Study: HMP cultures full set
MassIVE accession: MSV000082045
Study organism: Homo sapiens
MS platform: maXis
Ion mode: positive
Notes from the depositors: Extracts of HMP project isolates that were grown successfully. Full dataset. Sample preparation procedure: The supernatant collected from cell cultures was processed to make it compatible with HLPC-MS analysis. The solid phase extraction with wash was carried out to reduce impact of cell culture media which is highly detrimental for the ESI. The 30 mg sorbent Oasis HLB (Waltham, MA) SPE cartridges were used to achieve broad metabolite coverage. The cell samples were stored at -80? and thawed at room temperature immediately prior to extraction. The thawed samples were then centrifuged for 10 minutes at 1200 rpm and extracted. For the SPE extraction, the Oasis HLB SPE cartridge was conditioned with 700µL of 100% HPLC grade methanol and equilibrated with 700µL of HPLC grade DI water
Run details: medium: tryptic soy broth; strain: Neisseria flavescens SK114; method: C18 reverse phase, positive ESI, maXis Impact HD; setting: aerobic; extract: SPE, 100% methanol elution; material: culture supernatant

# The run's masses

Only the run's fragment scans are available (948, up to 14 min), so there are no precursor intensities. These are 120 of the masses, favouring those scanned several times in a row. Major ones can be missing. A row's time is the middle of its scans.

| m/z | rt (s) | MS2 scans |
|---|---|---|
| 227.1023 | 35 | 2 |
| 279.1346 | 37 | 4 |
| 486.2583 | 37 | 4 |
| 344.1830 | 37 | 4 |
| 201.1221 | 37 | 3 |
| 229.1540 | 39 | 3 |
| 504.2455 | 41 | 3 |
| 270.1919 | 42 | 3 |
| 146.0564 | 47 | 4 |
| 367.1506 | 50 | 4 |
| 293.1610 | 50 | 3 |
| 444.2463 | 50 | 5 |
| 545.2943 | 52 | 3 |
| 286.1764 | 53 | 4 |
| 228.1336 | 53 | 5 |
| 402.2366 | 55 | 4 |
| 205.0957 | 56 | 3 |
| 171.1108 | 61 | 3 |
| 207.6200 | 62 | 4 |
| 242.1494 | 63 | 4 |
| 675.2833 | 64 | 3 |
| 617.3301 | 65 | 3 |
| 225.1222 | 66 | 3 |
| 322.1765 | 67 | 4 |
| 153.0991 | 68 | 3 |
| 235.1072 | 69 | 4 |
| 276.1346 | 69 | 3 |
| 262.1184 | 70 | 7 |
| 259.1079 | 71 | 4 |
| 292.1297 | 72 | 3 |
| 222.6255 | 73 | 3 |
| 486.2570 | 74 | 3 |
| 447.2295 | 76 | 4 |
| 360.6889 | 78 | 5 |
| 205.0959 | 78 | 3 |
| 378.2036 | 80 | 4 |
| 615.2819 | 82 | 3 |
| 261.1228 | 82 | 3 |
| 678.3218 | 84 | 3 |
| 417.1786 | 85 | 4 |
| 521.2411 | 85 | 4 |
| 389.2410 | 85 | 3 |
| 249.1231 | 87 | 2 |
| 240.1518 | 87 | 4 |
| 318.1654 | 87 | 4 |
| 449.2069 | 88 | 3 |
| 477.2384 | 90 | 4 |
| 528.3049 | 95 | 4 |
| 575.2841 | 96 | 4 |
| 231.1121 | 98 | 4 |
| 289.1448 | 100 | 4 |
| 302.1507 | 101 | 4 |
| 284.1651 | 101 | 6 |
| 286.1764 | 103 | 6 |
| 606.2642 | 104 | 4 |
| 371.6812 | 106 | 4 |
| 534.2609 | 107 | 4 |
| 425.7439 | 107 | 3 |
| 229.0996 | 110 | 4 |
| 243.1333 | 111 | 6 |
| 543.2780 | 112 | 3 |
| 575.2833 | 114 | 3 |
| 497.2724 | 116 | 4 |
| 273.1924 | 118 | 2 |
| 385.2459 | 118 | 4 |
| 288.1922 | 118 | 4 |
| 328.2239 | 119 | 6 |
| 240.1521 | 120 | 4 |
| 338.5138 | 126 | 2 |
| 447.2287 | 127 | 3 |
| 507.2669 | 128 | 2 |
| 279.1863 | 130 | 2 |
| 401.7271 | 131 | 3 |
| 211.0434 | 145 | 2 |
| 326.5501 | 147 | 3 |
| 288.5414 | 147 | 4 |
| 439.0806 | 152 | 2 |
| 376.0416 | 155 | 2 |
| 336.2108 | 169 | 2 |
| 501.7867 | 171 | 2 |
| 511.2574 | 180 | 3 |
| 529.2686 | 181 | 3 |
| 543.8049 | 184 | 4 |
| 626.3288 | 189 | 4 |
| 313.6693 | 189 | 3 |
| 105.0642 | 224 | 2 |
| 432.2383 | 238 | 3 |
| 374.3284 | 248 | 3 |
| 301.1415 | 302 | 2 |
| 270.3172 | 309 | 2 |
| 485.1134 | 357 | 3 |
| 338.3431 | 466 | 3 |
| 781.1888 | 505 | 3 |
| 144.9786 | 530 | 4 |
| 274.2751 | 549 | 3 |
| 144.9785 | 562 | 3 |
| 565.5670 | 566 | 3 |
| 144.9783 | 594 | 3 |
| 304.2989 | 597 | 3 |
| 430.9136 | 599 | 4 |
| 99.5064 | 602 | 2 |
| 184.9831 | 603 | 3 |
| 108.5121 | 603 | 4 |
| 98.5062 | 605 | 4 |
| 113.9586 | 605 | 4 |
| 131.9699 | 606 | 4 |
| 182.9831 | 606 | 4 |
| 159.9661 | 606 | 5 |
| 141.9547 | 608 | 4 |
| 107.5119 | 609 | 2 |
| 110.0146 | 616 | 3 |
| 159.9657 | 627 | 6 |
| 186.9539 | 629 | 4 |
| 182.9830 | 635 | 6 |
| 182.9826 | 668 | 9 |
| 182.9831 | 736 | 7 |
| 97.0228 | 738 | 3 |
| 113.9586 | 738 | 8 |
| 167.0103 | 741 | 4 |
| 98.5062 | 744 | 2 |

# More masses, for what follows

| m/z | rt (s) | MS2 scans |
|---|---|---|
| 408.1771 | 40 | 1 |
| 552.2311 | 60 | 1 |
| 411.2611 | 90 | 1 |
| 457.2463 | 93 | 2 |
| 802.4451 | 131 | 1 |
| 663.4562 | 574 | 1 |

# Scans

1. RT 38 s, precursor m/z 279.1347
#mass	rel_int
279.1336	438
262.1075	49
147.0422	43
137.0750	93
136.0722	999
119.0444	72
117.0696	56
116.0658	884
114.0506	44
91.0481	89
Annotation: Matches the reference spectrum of tyrosyl-proline. Formula C14H18N2O4, ion [M+H]+, structure NC(Cc1ccc(O)cc1)C(=O)N1CCCC1C(=O)O. Belongs to Organic acids and derivatives > Carboxylic acids and derivatives.
Fragment ions:
  279.1336: C14H19N2O4+ (precursor)
  262.1075: C14H16NO4+ (loss of NH3)
  119.0444: C3H7N2O3+ (loss of C11H12O)

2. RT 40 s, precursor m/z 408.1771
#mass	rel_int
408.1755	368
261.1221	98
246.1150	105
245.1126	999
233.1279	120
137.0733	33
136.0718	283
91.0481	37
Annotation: [M+H]+ of C19H25N3O7; probably Tyr-Pro-Glu, NC(Cc1ccc(O)cc1)C(=O)N1CCCC1C(=O)NC(CCC(=O)O)C(=O)O or a near isomer. Estimated probability 0.76. Likely class: Polypeptides.
Fragment ions:
  408.1755: C19H26N3O7+ (precursor)
  261.1221: C14H17N2O3+ (loss of C5H9NO4)
  245.1126: C10H17N2O5+ (loss of C9H9NO2)
  233.1279: C13H17N2O2+ (loss of C6H9NO5)
  136.0718: C3H10N3O3+

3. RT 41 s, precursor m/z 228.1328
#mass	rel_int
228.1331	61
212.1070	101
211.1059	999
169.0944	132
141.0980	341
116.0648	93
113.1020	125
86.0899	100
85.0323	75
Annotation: Ion C10H18N3O3+, likely [M+H]+ of C10H17N3O3; structure open. Estimated probability 0.84. Likely class: Carboxylic acids and derivatives. A better scan would help confirm this.
Fragment ions:
  228.1331: C10H18N3O3+ (precursor)
  211.1059: C10H15N2O3+ (loss of NH3)
Ranked candidates for C10H17N3O3 [M+H]+:
  0.25 CC(C)CC1NC(=O)C(CC(N)=O)NC1=O
  0.10 Cordycedipeptide A, CCC(C)C1NC(=O)C(CC(N)=O)NC1=O
  0.65 not listed

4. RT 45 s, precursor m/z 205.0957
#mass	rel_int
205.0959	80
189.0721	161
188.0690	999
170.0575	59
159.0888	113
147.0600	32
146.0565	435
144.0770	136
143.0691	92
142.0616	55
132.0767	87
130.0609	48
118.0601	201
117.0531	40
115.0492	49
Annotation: Neutral formula C11H12N2O2 ([M+H]+); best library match Tryptophan, SMILES NC(Cc1c[nH]c2ccccc12)C(=O)O. The spectrum does not separate it from O=C(O)CNCc1c[nH]c2ccccc12. Class: Indoles and derivatives.
Fragment ions:
  205.0959: C11H13N2O2+ (precursor)
  188.0690: C11H10NO2+ (loss of NH3)
  115.0492: C4H7N2O2+ (loss of C7H6)

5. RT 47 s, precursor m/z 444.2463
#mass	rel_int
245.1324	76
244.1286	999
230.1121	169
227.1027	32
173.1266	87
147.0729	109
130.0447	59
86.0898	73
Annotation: Ion C19H34N5O7+, likely [M+H]+ of C19H33N5O7; structure open. Estimated probability 0.98.
Fragment ions:
  244.1286: C10H18N3O4+
  230.1121: C9H16N3O4+
Ranked candidates for C19H33N5O7 [M+H]+:
  0.13 CCC(C)C(NC(=O)C(N)CO)C(=O)N1CCCC1C(=O)NC(CCC(N)=O)C(=O)O (in silico)
  0.06 CC(C)CC(NC(=O)C(N)CO)C(=O)N1CCCC1C(=O)NC(CCC(N)=O)C(=O)O (in silico)
  0.81 not listed

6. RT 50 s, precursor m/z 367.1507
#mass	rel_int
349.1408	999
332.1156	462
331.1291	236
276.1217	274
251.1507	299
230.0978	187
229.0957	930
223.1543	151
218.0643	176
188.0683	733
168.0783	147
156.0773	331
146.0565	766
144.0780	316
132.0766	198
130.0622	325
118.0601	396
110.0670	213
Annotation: [M+H]+ of C17H22N2O7; probably 1-beta-D-Glucopyranosyl-L-tryptophan, NC(Cc1cn(C2OC(CO)C(O)C(O)C2O)c2ccccc12)C(=O)O or a near isomer. Estimated probability 0.83.
Fragment ions:
  349.1408: C17H21N2O6+ (loss of H2O)
  331.1291: C17H19N2O5+ (loss of 2 H2O)
  276.1217: C15H18NO4+ (loss of C2H5NO3)
  251.1507: C14H21NO3+•
  229.0957: C13H13N2O2+ (loss of C4H10O5)
  223.1543: C13H21NO2+•
  218.0643: C8H12NO6+ (loss of C9H11NO)
  168.0783: C9H12O3+•

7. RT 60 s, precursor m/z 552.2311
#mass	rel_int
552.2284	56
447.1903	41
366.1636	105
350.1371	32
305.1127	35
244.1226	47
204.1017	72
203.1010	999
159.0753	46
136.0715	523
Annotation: [M+H]+ of C24H33N5O10; a weak lead is CC(NC(=O)C(N)CC(=O)O)C(=O)NC(Cc1ccc(O)cc1)C(=O)N1CCCC1C(=O)NC(CO)C(=O)O or something close to it. Estimated probability 0.53. Likely class: Polypeptides.
Fragment ions:
  552.2284: C24H34N5O10+ (precursor)
  244.1226: C5H18N5O6+
  203.1010: C8H15N2O4+
  159.0753: C6H11N2O3+
  136.0715: C3H10N3O3+

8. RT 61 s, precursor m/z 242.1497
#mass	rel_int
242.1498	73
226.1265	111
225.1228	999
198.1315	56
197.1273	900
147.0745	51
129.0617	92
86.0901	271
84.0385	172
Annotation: [M+H]+ of C11H19N3O3; probably CC(C)CC1NC(=O)C(CCC(N)=O)NC1=O or a near isomer. Estimated probability 0.70. Likely class: Carboxylic acids and derivatives.
Fragment ions:
  242.1498: C11H20N3O3+ (precursor)
  225.1228: C11H17N2O3+ (loss of NH3)
  197.1273: C10H17N2O2+ (loss of CH3NO)

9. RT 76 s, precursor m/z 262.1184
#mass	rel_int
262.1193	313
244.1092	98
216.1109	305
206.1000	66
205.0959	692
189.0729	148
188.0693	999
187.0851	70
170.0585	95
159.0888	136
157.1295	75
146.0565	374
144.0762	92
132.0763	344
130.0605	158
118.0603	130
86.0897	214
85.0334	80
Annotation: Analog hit: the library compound | CCC(=O)NC(Cc1c[nH]c2ccccc12)C(=O)O | [M+H]+ | delta +0.9952 | +N -CH. Formula C13H15N3O3, [M+H]+. The link is tentative.
Fragment ions:
  262.1193: C13H16N3O3+ (precursor)
  244.1092: C13H14N3O2+ (loss of H2O)
  216.1109: C12H14N3O+ (loss of CH2O2)
  205.0959: C11H13N2O2+ (loss of C2H3NO)
  188.0693: C11H10NO2+ (loss of C2H6N2O)
  187.0851: C11H11N2O+ (loss of C2H5NO2)
  170.0585: C11H8NO+ (loss of C2H8N2O2)
  146.0565: C4H8N3O3+ (loss of C9H8)
  144.0762: C5H10N3O2+ (loss of C8H6O)
  132.0763: C4H10N3O2+ (loss of C9H6O)
  130.0605: C4H8N3O2+ (loss of C9H8O)
  118.0603: C3H8N3O2+ (loss of C10H8O)

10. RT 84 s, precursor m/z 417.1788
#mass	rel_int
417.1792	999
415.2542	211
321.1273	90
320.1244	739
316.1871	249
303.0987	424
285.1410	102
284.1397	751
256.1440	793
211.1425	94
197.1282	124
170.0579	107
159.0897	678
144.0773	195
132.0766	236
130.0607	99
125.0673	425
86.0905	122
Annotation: [M+H]+ of C20H24N4O6; probably O=C(O)CC(NC(=O)C(Cc1c[nH]c2ccccc12)NC(=O)C1CCCN1)C(=O)O or a near isomer. Estimated probability 0.78.
Fragment ions:
  417.1792: C20H25N4O6+ (precursor)
  320.1244: C15H18N3O5+ (loss of C5H7NO)
  316.1871: C17H24N4O2+•
  284.1397: C16H18N3O2+ (loss of C4H7NO4)
  256.1440: C15H18N3O+ (loss of C5H7NO5)
  211.1425: C11H19N2O2+
  197.1282: C10H17N2O2+
  132.0766: C4H10N3O2+
  130.0607: C4H8N3O2+

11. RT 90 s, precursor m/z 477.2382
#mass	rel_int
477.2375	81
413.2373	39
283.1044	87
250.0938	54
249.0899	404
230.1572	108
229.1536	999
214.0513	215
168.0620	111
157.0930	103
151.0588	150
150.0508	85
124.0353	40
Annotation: Ion C20H37N4O7S+, likely [M+H]+ of C20H36N4O7S; structure open. Estimated probability 0.91. Likely class: Polypeptides.
Fragment ions:
  477.2375: C20H37N4O7S+ (precursor)
  229.1536: C11H21N2O3+
  151.0588: C5H11O5+
  150.0508: C3H8N3O4+
Ranked candidates for C20H36N4O7S [M+H]+:
  0.08 CCC(C)C(NC(=O)C1CCCN1C(=O)C(CCS(C)=O)NC(=O)C(N)C(C)O)C(=O)O (in silico)
  0.03 CC(C)CC(NC(=O)C1CCCN1C(=O)C(CCS(C)=O)NC(=O)C(N)C(C)O)C(=O)O (in silico)
  0.89 not listed

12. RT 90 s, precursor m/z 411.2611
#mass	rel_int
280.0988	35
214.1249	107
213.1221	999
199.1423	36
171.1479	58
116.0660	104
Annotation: [M+H]+ of C20H34N4O5; probably CC(C)C(N)C(=O)NC(C(=O)N1CCCC1C(=O)N1CCCC1C(=O)O)C(C)C or a near isomer. Estimated probability 0.78. Likely class: Polypeptides.
Fragment ions:
  213.1221: C10H17N2O3+ (loss of C10H18N2O2)
  171.1479: C9H19N2O+

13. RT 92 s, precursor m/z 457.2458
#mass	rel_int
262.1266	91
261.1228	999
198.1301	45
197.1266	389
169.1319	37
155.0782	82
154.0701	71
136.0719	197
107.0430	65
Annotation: [M+H]+ of C24H32N4O5; a weak lead is Mabetailiamide, CC(C)C1NC(=O)C2CCCN2C(=O)C(Cc2ccc(O)cc2)NC(=O)C2CCCN2C1=O or something close to it. Estimated probability 0.59. Likely class: Carboxylic acids and derivatives.
Fragment ions:
  261.1228: C14H17N2O3+ (loss of C10H16N2O2)
  197.1266: C10H17N2O2+
  154.0701: C4H12NO5+
  136.0719: C3H10N3O3+

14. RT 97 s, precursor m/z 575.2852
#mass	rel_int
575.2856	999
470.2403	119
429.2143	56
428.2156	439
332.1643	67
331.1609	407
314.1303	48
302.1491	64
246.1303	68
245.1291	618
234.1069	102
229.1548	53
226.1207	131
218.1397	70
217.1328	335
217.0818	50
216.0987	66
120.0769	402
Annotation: [M+H]+ of C27H38N6O8; probably NC(=O)CCC(NC(=O)C1CCCN1C(=O)C1CCCN1C(=O)C(N)Cc1ccccc1)C(=O)NC(CO)C(=O)O or a near isomer. Estimated probability 0.74. Likely class: Polypeptides.
Fragment ions:
  575.2856: C27H39N6O8+ (precursor)
  470.2403: C24H32N5O5+ (loss of C3H7NO3)
  331.1609: C13H23N4O6+
  302.1491: C16H20N3O3+
  245.1291: C14H17N2O2+
  234.1069: C8H16N3O5+
  229.1548: C11H21N2O3+
  217.1328: C13H17N2O+
  120.0769: C3H10N3O2+

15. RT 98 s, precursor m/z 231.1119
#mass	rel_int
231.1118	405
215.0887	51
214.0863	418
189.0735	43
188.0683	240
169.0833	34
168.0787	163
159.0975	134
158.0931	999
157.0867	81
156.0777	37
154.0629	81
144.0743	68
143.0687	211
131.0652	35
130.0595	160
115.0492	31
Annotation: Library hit: Tetrahydroharman-3-carboxylic acid; C13H14N2O2; [M+H]+; CC1NC(C(=O)O)Cc2c1[nH]c1ccccc21. Class: Harmala alkaloids.
Fragment ions:
  231.1118: C13H15N2O2+ (precursor)
  214.0863: C13H12NO2+ (loss of NH3)

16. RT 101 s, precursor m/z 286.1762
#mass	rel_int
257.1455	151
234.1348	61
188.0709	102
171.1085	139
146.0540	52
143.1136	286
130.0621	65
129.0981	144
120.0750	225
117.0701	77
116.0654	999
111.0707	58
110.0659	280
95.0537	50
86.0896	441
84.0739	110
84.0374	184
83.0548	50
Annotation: Ion C13H24N3O4+, likely [M+H]+ of C13H23N3O4; structure open. Much of the strong signal is not assigned to this ion.

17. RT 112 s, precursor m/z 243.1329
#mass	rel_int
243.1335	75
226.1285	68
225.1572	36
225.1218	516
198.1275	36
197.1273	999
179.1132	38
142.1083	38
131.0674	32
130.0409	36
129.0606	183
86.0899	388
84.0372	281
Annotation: Ion C11H19N2O4+, likely [M+H]+ of C11H18N2O4; structure open. A better scan would help confirm this. Estimated probability 0.87.
Fragment ions:
  243.1335: C11H19N2O4+ (precursor)
  225.1218: C11H17N2O3+ (loss of H2O)
  197.1273: C10H17N2O2+ (loss of CH2O2)

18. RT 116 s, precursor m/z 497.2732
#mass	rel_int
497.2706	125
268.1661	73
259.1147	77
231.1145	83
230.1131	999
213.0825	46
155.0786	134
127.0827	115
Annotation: [M+H]+ of C22H36N6O7; a weak lead is CCC(C)C(NC(=O)C1CCCN1C(=O)CN)C(=O)N1CCCC1C(=O)NC(CC(N)=O)C(=O)O or something close to it. Estimated probability 0.52. Likely class: Polypeptides.
Fragment ions:
  497.2706: C22H37N6O7+ (precursor)
  259.1147: C8H15N6O4+
  230.1131: C9H16N3O4+
  213.0825: C4H13N4O6+
  155.0786: C5H9N5O+•

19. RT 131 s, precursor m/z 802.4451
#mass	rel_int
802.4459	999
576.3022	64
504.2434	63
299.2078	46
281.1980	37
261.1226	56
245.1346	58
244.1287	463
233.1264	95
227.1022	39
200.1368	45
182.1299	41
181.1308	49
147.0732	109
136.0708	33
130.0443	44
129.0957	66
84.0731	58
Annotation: [M+H]+ of C38H59N9O10; a weak lead is CC(NC(=O)C(N)CCCCN)C(=O)NC(C(=O)N1CCCC1C(=O)NC(Cc1ccc(O)cc1)C(=O)N1CCCC1C(=O)NC(CCC(N)=O)C(=O)O)C(C)C or something close to it. Estimated probability 0.53.
Fragment ions:
  802.4459: C38H60N9O10+ (precursor)
  299.2078: C14H27N4O3+
  261.1226: C14H17N2O3+
  181.1308: C8H15N5+•
  136.0708: C3H10N3O3+

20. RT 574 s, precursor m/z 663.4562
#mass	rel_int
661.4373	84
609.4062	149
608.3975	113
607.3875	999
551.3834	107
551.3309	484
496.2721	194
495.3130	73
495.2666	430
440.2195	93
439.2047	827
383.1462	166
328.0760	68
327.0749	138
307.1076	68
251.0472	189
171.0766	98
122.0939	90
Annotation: Level 3: C42H63O4P | [M+H]+ | Tris(2,4-di-tert-butylphenyl)phosphate or isomer | CC(C)(C)c1ccc(OP(=O)(Oc2ccc(C(C)(C)C)cc2C(C)(C)C)Oc2ccc(C(C)(C)C)cc2C(C)(C)C)c(C(C)(C)C)c1. Compound class: Organic acids and derivatives / Organic phosphoric acids and derivatives.
Fragment ions:
  608.3975: C38H57O4P+•
  607.3875: C38H56O4P+ (loss of C4H8)
  551.3309: C34H48O4P+ (loss of C8H16)
  495.2666: C30H40O4P+ (loss of C12H24)
  439.2047: C26H32O4P+
  327.0749: C18H16O4P+

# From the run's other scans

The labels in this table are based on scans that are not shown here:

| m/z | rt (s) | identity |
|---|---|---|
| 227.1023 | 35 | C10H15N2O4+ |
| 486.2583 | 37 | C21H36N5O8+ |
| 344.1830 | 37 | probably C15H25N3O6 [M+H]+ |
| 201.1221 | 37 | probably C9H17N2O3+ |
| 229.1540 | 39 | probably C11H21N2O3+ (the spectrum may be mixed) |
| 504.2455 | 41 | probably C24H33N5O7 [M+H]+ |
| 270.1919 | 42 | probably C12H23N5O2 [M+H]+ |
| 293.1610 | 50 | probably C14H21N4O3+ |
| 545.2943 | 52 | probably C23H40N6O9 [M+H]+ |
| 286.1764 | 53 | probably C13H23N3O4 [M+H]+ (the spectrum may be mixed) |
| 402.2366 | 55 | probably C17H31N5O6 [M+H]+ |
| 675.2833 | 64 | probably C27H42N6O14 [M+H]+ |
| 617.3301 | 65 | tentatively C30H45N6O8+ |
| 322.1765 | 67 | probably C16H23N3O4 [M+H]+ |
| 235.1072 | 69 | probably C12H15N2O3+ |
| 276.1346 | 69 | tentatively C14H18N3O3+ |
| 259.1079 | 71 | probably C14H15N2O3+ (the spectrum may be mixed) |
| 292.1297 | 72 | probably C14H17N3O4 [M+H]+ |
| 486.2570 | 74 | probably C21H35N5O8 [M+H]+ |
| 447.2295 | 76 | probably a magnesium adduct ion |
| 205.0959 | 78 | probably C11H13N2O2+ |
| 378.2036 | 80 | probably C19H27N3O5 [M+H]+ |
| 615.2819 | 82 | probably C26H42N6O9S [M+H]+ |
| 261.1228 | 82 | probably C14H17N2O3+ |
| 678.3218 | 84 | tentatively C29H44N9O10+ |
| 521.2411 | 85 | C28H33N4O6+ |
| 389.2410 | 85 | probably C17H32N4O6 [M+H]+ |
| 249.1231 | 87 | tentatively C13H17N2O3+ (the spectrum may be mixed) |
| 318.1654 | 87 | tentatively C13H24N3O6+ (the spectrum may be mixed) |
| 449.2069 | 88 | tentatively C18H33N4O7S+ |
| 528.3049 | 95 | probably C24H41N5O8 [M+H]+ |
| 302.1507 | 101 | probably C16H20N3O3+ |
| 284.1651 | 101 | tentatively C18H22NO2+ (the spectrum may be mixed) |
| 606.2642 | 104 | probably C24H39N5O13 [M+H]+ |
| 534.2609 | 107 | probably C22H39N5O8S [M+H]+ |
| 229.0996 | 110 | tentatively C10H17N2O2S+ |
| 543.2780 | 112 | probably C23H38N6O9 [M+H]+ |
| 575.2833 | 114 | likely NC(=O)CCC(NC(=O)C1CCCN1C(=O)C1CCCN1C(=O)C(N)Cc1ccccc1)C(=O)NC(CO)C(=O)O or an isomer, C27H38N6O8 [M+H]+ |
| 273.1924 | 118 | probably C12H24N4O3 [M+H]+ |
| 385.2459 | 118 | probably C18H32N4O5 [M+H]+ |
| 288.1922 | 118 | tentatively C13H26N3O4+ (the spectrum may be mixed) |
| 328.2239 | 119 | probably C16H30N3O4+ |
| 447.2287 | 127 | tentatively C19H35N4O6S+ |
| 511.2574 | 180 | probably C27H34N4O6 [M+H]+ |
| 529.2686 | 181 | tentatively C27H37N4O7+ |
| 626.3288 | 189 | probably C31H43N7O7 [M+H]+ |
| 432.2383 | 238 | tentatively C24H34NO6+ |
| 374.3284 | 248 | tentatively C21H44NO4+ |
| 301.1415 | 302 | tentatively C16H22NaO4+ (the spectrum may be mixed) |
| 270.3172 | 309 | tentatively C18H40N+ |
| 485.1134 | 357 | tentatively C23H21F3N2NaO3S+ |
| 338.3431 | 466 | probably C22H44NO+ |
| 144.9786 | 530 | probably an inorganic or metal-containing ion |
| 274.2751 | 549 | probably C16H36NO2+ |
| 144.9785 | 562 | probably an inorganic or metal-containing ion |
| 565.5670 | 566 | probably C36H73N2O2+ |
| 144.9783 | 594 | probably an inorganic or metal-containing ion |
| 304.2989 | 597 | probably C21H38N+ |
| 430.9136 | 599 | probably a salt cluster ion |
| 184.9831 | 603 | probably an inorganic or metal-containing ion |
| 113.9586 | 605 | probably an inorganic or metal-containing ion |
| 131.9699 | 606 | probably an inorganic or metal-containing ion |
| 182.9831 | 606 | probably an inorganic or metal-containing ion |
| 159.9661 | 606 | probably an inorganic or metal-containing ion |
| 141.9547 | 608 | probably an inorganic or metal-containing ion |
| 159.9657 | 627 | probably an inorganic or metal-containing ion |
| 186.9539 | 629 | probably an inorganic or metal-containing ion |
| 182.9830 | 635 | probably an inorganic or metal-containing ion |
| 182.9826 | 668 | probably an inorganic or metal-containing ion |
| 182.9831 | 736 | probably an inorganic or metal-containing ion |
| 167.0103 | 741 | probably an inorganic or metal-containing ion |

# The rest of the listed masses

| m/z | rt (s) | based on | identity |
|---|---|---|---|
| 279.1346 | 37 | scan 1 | putatively tyrosyl-proline, C14H18N2O4 [M+H]+ |
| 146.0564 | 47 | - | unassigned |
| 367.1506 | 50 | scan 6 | likely 1-beta-D-Glucopyranosyl-L-tryptophan or an isomer, C17H22N2O7 [M+H]+ |
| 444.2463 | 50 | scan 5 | probably C19H33N5O7 [M+H]+ |
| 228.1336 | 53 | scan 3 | probably C10H17N3O3 [M+H]+ |
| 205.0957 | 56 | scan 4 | putatively Tryptophan or an isomer, C11H12N2O2 [M+H]+ |
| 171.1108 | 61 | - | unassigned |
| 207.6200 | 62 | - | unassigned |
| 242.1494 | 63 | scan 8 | likely CC(C)CC1NC(=O)C(CCC(N)=O)NC1=O or an isomer, C11H19N3O3 [M+H]+ |
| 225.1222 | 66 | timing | probably [M+H-NH3]+ of the molecule that gives 242.1494 (likely CC(C)CC1NC(=O)C(CCC(N)=O)NC1=O or an isomer) |
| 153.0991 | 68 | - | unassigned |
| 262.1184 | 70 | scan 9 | probably C13H15N3O3 [M+H]+ |
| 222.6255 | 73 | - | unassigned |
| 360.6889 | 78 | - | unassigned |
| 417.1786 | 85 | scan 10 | likely O=C(O)CC(NC(=O)C(Cc1c[nH]c2ccccc12)NC(=O)C1CCCN1)C(=O)O or an isomer, C20H24N4O6 [M+H]+ |
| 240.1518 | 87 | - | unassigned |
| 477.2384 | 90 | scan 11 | probably C20H36N4O7S [M+H]+ |
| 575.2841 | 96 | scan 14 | likely NC(=O)CCC(NC(=O)C1CCCN1C(=O)C1CCCN1C(=O)C(N)Cc1ccccc1)C(=O)NC(CO)C(=O)O or an isomer, C27H38N6O8 [M+H]+ |
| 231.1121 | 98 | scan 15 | putatively Tetrahydroharman-3-carboxylic acid, C13H14N2O2 [M+H]+ |
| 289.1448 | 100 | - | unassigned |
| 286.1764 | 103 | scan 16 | probably C13H23N3O4 [M+H]+ (the spectrum may be mixed) |
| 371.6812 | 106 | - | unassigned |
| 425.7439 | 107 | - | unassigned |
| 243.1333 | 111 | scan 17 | probably C11H18N2O4 [M+H]+ |
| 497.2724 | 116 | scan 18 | tentatively CCC(C)C(NC(=O)C1CCCN1C(=O)CN)C(=O)N1CCCC1C(=O)NC(CC(N)=O)C(=O)O or an isomer, C22H36N6O7 [M+H]+ |
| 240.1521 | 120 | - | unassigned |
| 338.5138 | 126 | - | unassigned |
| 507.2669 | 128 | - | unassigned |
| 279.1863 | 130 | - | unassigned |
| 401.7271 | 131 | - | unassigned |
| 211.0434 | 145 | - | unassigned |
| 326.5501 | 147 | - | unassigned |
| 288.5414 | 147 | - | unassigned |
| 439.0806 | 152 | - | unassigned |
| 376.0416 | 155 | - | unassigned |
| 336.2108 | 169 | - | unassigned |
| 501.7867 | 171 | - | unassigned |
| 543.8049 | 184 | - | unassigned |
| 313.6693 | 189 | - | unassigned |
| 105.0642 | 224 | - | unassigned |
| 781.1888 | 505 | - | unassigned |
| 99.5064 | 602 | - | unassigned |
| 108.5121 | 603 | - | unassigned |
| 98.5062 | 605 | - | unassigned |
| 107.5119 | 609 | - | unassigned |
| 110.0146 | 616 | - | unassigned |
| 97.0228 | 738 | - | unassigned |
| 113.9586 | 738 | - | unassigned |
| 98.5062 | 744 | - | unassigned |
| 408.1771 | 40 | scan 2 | likely Tyr-Pro-Glu or an isomer, C19H25N3O7 [M+H]+ |
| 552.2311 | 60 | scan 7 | tentatively CC(NC(=O)C(N)CC(=O)O)C(=O)NC(Cc1ccc(O)cc1)C(=O)N1CCCC1C(=O)NC(CO)C(=O)O or an isomer, C24H33N5O10 [M+H]+ |
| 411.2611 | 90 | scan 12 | likely CC(C)C(N)C(=O)NC(C(=O)N1CCCC1C(=O)N1CCCC1C(=O)O)C(C)C or an isomer, C20H34N4O5 [M+H]+ |
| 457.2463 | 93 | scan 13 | tentatively Mabetailiamide or an isomer, C24H32N4O5 [M+H]+ |
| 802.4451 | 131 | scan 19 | tentatively CC(NC(=O)C(N)CCCCN)C(=O)NC(C(=O)N1CCCC1C(=O)NC(Cc1ccc(O)cc1)C(=O)N1CCCC1C(=O)NC(CCC(N)=O)C(=O)O)C(C)C or an isomer, C38H59N9O10 [M+H]+ |
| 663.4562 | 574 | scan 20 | tentatively Tris(2,4-di-tert-butylphenyl)phosphate or an isomer, C42H63O4P [M+H]+, usually a lab contaminant |

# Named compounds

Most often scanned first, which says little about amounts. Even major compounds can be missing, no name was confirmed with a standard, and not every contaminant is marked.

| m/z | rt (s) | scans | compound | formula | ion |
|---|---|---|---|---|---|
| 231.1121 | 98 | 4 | putatively Tetrahydroharman-3-carboxylic acid | C13H14N2O2 | [M+H]+ |
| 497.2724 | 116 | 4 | tentatively CCC(C)C(NC(=O)C1CCCN1C(=O)CN)C(=O)N1CCCC1C(=O)NC(CC(N)=O)C(=O)O or an isomer | C22H36N6O7 | [M+H]+ |
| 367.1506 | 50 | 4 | likely 1-beta-D-Glucopyranosyl-L-tryptophan or an isomer | C17H22N2O7 | [M+H]+ |
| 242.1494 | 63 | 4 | likely CC(C)CC1NC(=O)C(CCC(N)=O)NC1=O or an isomer | C11H19N3O3 | [M+H]+ |
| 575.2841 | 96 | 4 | likely NC(=O)CCC(NC(=O)C1CCCN1C(=O)C1CCCN1C(=O)C(N)Cc1ccccc1)C(=O)NC(CO)C(=O)O or an isomer | C27H38N6O8 | [M+H]+ |
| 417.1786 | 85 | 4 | likely O=C(O)CC(NC(=O)C(Cc1c[nH]c2ccccc12)NC(=O)C1CCCN1)C(=O)O or an isomer | C20H24N4O6 | [M+H]+ |
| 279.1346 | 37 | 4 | putatively tyrosyl-proline | C14H18N2O4 | [M+H]+ |
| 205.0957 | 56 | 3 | putatively Tryptophan or an isomer | C11H12N2O2 | [M+H]+ |
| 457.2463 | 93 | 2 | tentatively Mabetailiamide or an isomer | C24H32N4O5 | [M+H]+ |
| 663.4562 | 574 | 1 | tentatively Tris(2,4-di-tert-butylphenyl)phosphate or an isomer, usually a lab contaminant | C42H63O4P | [M+H]+ |
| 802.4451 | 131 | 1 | tentatively CC(NC(=O)C(N)CCCCN)C(=O)NC(C(=O)N1CCCC1C(=O)NC(Cc1ccc(O)cc1)C(=O)N1CCCC1C(=O)NC(CCC(N)=O)C(=O)O)C(C)C or an isomer | C38H59N9O10 | [M+H]+ |
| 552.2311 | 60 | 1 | tentatively CC(NC(=O)C(N)CC(=O)O)C(=O)NC(Cc1ccc(O)cc1)C(=O)N1CCCC1C(=O)NC(CO)C(=O)O or an isomer | C24H33N5O10 | [M+H]+ |
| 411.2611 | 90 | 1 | likely CC(C)C(N)C(=O)NC(C(=O)N1CCCC1C(=O)N1CCCC1C(=O)O)C(C)C or an isomer | C20H34N4O5 | [M+H]+ |
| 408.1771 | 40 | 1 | likely Tyr-Pro-Glu or an isomer | C19H25N3O7 | [M+H]+ |